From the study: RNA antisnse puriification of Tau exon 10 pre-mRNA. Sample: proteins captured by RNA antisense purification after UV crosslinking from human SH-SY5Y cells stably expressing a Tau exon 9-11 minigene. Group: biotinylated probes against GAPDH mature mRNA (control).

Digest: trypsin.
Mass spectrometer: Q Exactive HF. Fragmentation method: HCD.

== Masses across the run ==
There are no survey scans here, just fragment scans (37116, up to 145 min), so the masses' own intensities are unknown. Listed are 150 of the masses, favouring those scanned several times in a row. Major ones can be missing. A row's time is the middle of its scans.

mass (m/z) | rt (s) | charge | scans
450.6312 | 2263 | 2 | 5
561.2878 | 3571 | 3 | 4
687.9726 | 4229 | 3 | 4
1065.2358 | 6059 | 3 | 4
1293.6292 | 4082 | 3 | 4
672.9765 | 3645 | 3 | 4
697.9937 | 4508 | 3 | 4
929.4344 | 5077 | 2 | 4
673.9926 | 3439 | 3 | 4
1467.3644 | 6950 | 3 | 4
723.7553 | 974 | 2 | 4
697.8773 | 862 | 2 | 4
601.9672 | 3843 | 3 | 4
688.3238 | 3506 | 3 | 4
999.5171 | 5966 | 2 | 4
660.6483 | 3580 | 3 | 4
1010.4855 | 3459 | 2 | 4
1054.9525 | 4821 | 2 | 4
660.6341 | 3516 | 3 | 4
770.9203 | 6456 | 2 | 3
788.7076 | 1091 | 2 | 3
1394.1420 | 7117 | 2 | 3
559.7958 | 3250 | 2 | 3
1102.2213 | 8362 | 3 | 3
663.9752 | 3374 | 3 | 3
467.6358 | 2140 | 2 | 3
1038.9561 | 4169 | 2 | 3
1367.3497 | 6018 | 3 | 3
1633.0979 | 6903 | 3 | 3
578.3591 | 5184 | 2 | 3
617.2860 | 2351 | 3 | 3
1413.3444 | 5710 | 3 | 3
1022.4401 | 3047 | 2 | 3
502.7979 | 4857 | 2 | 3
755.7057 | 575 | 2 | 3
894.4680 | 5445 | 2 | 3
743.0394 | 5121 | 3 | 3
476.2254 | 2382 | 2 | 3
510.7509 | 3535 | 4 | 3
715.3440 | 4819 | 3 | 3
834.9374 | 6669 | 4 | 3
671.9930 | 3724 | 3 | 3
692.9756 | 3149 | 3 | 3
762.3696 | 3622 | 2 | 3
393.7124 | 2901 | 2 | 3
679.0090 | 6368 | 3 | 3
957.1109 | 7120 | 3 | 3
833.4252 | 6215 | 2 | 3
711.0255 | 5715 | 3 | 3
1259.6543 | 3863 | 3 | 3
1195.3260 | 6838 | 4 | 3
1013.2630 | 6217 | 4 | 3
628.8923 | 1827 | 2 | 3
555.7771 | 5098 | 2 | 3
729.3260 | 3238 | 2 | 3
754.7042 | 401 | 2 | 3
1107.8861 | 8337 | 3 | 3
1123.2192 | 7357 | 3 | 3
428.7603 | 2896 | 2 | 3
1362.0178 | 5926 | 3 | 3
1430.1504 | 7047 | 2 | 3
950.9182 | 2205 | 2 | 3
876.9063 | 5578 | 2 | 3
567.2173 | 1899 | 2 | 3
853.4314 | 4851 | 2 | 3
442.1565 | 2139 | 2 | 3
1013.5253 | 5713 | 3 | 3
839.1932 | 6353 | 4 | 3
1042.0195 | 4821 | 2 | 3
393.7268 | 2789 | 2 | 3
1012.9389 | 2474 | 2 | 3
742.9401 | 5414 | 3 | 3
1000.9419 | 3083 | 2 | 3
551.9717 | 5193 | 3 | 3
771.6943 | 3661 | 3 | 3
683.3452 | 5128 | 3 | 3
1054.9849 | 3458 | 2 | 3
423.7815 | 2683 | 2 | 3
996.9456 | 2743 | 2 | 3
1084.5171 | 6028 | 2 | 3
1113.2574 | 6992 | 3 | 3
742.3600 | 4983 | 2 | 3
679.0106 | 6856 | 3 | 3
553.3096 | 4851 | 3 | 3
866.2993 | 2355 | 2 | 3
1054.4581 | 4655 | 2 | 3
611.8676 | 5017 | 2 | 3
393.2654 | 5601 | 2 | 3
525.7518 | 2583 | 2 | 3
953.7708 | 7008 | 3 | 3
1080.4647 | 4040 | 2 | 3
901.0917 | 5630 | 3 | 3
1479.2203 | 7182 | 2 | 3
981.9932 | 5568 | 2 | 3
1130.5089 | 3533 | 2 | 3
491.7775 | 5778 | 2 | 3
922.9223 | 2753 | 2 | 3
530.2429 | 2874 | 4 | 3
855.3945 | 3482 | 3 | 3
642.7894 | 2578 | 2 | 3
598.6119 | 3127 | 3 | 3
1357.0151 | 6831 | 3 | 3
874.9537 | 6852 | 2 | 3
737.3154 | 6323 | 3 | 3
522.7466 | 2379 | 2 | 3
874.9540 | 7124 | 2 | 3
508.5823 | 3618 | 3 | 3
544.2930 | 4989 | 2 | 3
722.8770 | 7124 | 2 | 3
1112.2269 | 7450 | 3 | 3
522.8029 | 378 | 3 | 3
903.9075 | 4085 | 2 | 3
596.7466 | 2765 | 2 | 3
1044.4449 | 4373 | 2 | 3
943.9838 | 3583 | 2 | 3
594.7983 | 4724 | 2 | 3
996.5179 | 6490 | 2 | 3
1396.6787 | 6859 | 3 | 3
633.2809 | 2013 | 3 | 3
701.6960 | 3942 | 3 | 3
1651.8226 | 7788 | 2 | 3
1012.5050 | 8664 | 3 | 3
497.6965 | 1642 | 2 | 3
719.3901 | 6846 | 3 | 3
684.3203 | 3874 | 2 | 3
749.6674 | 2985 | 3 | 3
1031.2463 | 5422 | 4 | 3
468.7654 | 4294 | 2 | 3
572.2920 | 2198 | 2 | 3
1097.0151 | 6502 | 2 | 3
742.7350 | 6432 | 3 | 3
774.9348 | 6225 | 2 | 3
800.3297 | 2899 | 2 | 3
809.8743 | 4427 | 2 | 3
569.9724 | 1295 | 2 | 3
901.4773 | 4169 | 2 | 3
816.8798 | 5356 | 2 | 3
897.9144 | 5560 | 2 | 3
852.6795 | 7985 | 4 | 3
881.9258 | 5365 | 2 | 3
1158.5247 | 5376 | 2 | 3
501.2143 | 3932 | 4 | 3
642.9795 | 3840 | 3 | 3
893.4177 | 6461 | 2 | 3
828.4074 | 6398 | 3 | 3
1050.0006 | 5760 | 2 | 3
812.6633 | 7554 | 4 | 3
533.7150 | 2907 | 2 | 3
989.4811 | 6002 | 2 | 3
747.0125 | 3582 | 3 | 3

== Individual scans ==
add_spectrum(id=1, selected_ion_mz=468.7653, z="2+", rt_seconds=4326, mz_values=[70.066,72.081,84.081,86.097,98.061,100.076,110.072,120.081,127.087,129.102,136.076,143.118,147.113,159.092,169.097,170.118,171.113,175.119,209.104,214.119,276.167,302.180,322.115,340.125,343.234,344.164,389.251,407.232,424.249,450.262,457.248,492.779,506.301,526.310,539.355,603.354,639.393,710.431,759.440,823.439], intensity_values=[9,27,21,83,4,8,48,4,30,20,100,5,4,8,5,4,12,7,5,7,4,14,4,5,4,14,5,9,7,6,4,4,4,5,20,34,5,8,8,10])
Putative peptide: IGYPVM[Oxidation]IK [99%]
Protein: Propionyl-CoA carboxylase alpha chain, mitochondrial (PCCA, P05165) (or a close relative)
Matched peaks: 136.076 is Imm-Y, 86.097 is Imm-L/I, 603.354 is y5, 72.081 is Imm-V, 84.081 is Imm-K-17, 129.102 is y1-18, 539.355 is y5-64, 344.164 is int. PVM[Oxidation], 302.180 is y5^2, 171.113 is b2, 823.439 is y7, 70.066 is Imm-P, 407.232 is y3, 759.440 is y7-64, 143.118 is a2, 457.248 is int. PVM[Oxidation]I, 506.301 is y4, 343.234 is y3-64, 147.113 is y1

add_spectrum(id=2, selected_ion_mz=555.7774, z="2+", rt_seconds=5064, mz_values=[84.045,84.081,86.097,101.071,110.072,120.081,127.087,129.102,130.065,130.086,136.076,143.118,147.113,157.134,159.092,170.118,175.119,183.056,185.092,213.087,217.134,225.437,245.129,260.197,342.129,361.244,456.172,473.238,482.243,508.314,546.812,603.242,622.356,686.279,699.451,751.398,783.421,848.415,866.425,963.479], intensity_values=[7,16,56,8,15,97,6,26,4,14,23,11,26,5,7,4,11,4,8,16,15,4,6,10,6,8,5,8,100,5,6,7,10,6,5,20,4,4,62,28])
Putative peptide: FPDENFTLK [99%]
Protein: Peptidyl-prolyl cis-trans isomerase F, mitochondrial (PPIF, P30405)
Matched peaks: 482.243 is y8^2, 120.081 is Imm-F, 866.425 is y7, 86.097 is Imm-L/I, 963.479 is y8, 147.113 is y1, 129.102 is y1-18, 751.398 is y6, 213.087 is int. PD, 84.081 is Imm-K-17, 217.134 is a2, 130.086 is y1-17, 260.197 is y2, 622.356 is y5, 185.092 is int. PD-28, 361.244 is y3, 473.238 is y8-18^2, 603.242 is b5, 84.045 is Imm-E-18, 342.129 is int. PDE, 245.129 is b2, 456.172 is int. PDEN, 508.314 is y4, 848.415 is y7-18

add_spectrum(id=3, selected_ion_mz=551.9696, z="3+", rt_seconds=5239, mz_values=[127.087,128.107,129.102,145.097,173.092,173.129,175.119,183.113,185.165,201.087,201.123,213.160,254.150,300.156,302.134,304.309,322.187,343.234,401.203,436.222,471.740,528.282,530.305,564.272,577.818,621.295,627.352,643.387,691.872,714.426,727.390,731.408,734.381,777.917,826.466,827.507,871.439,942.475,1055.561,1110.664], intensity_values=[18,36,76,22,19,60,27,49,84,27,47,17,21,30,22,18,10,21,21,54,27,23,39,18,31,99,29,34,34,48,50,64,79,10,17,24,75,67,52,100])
Putative peptide: VTAEVVLAHLGGGSTSR [99%]
Protein: Dolichyl-diphosphooligosaccharide--protein glycosyltransferase subunit 1 (RPN1, P04843)
Matched peaks: 621.295 is y7, 185.165 is int. VL-28, 734.381 is y8, 871.439 is y9, 942.475 is y10, 173.129 is a2, 436.222 is y9^2, 1055.561 is y11, 727.390 is y15^2, 183.113 is b2-18, 201.123 is b2, 691.872 is y14^2, 577.818 is y12^2, 300.156 is int. AEV, 627.352 is y13^2, 175.119 is y1, 201.087 is int. AE, 471.740 is y10^2, 528.282 is y11^2, 302.134 is int. TAE, 145.097 is int. TA-28, 401.203 is b4, 254.150 is b3-18, 173.092 is int. TA, 564.272 is y6, 213.160 is int. VL, 322.187 is int. LAH, 777.917 is y16^2

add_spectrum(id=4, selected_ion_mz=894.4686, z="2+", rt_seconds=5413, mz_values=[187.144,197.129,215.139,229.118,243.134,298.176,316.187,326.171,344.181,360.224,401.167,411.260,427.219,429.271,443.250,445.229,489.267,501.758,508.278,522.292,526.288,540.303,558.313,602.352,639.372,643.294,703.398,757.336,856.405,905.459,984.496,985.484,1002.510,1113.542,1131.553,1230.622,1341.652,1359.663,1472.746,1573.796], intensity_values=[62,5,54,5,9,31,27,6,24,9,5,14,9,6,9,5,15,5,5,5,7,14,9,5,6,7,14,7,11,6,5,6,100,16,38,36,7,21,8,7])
Putative peptide: TITLEVEPSDTIENVK [99%]
Protein: Ubiquitin-ribosomal protein eL40 fusion protein (UBA52, P62987) (or a close relative)
Matched peaks: 1002.510 is y9, 187.144 is a2, 215.139 is b2, 1131.553 is y10, 1230.622 is y11, 298.176 is b3-18, 316.187 is b3, 344.181 is int. TLE, 1359.663 is y12, 1113.542 is y10-18, 489.267 is y4, 703.398 is y6, 540.303 is b5-18, 411.260 is b4-18, 243.134 is int. LE, 360.224 is y3, 443.250 is int. TLEV, 558.313 is b5, 1472.746 is y13, 1573.796 is y14, 1341.652 is y12-18, 643.294 is int. PSDTIE, 985.484 is y9-17, 639.372 is b6-18, 905.459 is y8, 429.271 is b4, 326.171 is int. VEP, 602.352 is y5, 229.118 is int. EV, 401.167 is int. PSDT, 501.758 is y9^2, 984.496 is y9-18, 197.129 is b2-18

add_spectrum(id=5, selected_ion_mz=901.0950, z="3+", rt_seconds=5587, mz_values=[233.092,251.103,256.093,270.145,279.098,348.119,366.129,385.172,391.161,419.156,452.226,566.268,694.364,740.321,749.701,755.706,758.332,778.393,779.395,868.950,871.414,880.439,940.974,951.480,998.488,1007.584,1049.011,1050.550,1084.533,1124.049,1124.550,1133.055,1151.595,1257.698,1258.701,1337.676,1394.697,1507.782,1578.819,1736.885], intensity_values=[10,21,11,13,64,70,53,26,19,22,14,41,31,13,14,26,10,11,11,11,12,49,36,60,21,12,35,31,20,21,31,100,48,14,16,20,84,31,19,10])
Putative peptide: YDSAPATDGSGTALGWTVAWKNNYR [99%]
Protein: Streptavidin (P22629, Streptomyces avidinii), a common contaminant
Matched peaks: 1133.055 is y21^2, 1394.697 is y11, 348.119 is b3-18, 279.098 is b2, 951.480 is y7, 366.129 is b3, 880.439 is y6, 1151.595 is y9, 566.268 is y4, 940.974 is y17^2, 1049.011 is y19^2, 1124.550 is y21-17^2, 1050.550 is y8, 1507.782 is y12, 694.364 is y5, 385.172 is int. PATD, 419.156 is b4-18, 998.488 is y18^2, 1124.049 is y21-18^2, 251.103 is a2, 1084.533 is y20^2, 1337.676 is y10, 1578.819 is y13, 452.226 is y3, 270.145 is int. PAT, 868.950 is y15^2, 1736.885 is y15

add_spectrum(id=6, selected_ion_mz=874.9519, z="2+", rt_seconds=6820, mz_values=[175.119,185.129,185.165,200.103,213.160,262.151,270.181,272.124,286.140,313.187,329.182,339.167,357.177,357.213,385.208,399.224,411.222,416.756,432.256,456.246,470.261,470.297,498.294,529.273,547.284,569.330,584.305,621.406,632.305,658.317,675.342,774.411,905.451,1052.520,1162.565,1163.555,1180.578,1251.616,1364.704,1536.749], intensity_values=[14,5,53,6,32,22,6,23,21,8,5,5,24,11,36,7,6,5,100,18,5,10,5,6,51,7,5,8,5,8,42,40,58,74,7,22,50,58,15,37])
Putative peptide: IVGDLAQFMVQN[Deamidated]GLSR [99%]
Protein: Pyruvate carboxylase, mitochondrial (PC, P11498)
Matched peaks: 432.256 is y4, 1052.520 is y9, 905.451 is y8, 1251.616 is y11, 185.165 is a2, 547.284 is y5, 1180.578 is y10, 675.342 is y6, 774.411 is y7, 1536.749 is y14, 385.208 is b4, 213.160 is b2, 357.177 is int. GDLA, 272.124 is int. VGD, 1163.555 is y10-17, 262.151 is y2, 286.140 is int. GDL, 1364.704 is y12, 175.119 is y1, 357.213 is a4, 470.297 is a5, 658.317 is y6-17, 313.187 is int. LAQ, 1162.565 is y10-18, 569.330 is b6, 200.103 is int. AQ, 529.273 is y5-18, 270.181 is b3, 185.129 is int. LA, 498.294 is b5

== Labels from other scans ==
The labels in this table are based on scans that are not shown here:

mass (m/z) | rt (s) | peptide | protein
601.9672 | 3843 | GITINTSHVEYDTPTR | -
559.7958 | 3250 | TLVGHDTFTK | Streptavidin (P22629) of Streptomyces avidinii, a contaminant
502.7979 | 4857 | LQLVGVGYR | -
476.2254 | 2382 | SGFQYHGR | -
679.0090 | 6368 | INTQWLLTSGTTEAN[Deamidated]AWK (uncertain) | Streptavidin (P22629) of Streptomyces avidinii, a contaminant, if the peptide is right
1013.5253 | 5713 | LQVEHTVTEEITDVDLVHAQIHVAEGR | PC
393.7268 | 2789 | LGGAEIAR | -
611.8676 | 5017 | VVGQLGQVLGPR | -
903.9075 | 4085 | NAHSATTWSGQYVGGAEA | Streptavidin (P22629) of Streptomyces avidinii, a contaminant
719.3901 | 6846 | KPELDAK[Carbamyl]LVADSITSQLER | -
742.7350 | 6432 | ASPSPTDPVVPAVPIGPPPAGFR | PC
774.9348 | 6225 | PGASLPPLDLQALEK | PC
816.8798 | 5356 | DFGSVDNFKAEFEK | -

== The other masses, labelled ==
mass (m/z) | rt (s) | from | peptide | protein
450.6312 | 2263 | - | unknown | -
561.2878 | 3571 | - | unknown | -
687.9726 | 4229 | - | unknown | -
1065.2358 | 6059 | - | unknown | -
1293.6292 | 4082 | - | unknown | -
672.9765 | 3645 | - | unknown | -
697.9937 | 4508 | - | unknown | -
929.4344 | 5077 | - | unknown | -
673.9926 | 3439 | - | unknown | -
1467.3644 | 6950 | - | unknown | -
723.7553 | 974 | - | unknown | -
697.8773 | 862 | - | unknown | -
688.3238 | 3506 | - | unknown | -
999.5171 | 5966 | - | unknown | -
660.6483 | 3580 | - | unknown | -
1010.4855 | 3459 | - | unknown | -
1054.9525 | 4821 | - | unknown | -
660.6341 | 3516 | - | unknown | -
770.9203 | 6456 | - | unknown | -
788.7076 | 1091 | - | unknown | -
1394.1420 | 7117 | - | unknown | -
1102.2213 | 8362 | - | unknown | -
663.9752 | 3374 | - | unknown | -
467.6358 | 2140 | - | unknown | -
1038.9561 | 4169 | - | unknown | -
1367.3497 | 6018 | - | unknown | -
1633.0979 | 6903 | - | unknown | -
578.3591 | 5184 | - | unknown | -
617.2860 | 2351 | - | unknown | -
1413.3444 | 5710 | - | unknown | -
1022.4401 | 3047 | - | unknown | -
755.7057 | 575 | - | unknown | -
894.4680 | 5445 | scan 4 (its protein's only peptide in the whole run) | TITLEVEPSDTIENVK | UBA52 (or a close relative) (rests on one peptide)
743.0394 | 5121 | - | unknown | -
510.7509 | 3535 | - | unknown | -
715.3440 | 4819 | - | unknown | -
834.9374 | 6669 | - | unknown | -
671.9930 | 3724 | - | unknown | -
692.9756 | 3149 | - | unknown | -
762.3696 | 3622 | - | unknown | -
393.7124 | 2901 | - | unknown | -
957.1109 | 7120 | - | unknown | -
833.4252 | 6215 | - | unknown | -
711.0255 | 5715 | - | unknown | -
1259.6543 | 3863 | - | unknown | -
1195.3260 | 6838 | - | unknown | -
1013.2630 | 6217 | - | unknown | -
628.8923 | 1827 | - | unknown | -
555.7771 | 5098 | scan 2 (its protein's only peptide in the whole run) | FPDENFTLK | PPIF (rests on one peptide)
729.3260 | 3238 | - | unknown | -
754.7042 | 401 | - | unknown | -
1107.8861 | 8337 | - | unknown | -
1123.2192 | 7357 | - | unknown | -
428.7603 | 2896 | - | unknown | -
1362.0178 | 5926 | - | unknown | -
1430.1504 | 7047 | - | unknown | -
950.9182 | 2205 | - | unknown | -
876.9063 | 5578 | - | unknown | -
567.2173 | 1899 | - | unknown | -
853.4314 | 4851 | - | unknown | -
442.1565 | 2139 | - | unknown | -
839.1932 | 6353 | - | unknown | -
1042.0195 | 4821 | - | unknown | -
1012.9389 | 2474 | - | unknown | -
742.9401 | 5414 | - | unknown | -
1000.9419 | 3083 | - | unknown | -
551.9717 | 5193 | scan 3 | VTAEVVLAHLGGGSTSR | RPN1
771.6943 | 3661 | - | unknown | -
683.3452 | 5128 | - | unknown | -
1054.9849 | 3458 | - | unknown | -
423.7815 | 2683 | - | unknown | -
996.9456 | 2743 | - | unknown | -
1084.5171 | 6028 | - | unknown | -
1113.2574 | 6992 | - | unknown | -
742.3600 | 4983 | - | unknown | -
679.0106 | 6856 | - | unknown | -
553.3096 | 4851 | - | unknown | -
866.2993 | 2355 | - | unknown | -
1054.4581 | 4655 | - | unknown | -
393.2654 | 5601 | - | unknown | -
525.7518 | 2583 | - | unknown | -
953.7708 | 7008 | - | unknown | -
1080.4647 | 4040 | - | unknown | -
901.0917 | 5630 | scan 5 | YDSAPATDGSGTALGWTVAWKNNYR | Streptavidin (P22629) of Streptomyces avidinii, a contaminant
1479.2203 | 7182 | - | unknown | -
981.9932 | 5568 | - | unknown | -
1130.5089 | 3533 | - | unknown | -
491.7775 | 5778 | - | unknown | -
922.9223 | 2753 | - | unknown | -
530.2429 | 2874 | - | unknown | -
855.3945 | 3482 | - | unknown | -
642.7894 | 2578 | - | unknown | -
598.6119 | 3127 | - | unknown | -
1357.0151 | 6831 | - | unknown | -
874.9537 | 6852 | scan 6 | IVGDLAQFMVQN[Deamidated]GLSR | PC
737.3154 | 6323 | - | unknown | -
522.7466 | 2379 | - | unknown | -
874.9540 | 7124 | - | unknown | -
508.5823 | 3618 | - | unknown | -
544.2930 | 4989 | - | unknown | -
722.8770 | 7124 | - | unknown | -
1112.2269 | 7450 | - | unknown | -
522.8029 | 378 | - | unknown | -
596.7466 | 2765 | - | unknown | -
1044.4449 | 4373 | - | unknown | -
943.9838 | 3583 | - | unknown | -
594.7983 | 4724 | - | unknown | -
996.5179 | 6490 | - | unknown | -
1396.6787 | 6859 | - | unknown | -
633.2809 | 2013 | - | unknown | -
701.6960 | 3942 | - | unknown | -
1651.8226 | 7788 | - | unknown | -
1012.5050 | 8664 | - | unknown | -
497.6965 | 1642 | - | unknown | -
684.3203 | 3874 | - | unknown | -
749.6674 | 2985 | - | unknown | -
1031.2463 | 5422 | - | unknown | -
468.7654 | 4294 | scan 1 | IGYPVM[Oxidation]IK | PCCA (or a close relative)
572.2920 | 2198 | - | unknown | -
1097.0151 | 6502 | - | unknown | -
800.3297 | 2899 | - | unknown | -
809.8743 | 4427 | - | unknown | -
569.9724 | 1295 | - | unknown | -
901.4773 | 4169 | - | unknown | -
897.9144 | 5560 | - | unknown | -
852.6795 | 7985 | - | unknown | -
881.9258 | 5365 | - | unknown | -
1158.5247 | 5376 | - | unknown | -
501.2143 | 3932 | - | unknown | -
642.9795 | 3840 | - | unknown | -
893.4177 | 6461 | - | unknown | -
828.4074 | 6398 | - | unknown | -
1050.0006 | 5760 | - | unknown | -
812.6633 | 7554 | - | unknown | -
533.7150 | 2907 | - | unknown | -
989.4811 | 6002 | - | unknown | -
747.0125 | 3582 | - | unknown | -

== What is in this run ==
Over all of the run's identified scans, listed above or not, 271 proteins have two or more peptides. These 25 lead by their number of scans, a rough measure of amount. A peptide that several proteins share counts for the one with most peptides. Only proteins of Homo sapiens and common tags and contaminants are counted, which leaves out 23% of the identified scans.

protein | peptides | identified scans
Streptavidin (P22629, Streptomyces avidinii), a common contaminant | 82 | 1913
Pyruvate carboxylase, mitochondrial (PC, P11498) | 93 | 434
Trypsin (P00761, Sus scrofa), a common contaminant | 26 | 212
Methylcrotonoyl-CoA carboxylase subunit alpha, mitochondrial (MCCC1, Q96RQ3) | 45 | 193
Propionyl-CoA carboxylase alpha chain, mitochondrial (PCCA, P05165) | 48 | 141
Keratin, type II cytoskeletal 1 (KRT1, P04264), a common contaminant | 41 | 87
60 kDa heat shock protein, mitochondrial (HSPD1, P10809) | 28 | 76
Keratin, type I cytoskeletal 9 (KRT9, P35527), a common contaminant | 27 | 63
Acetyl-CoA carboxylase 1 (ACACA, Q13085) | 42 | 60
Keratin, type I cytoskeletal 10 (KRT10, P13645), a common contaminant | 27 | 43
Keratin, type II cytoskeletal 2 epidermal (KRT2, P35908), a common contaminant | 26 | 39
Leucine-rich PPR motif-containing protein, mitochondrial (LRPPRC, P42704) | 28 | 38
Serine/arginine-rich splicing factor 1 (SRSF1, Q07955) | 13 | 37
Propionyl-CoA carboxylase beta chain, mitochondrial (PCCB, P05166) | 17 | 34
Elongation factor Tu, mitochondrial (TUFM, P49411) | 15 | 34
Methylcrotonoyl-CoA carboxylase beta chain, mitochondrial (MCCC2, Q9HCC0) | 19 | 33
Histone H4 (H4C1, P62805) | 11 | 32
RNA-binding protein with serine-rich domain 1 (RNPS1, Q15287) | 10 | 32
Stress-70 protein, mitochondrial (HSPA9, P38646) | 17 | 25
ATP synthase F(1) complex subunit beta, mitochondrial (ATP5F1B, P06576) | 16 | 25
Serine/arginine-rich splicing factor 7 (SRSF7, Q16629) | 8 | 24
Serine/arginine-rich splicing factor 3 (SRSF3, P84103) | 4 | 23
Lysozyme C (LYZ, P00698, Gallus gallus), a common contaminant | 8 | 21
Malate dehydrogenase, mitochondrial (MDH2, P40926) | 11 | 20
Isoleucine--tRNA ligase, mitochondrial (IARS2, Q9NSE4) | 15 | 19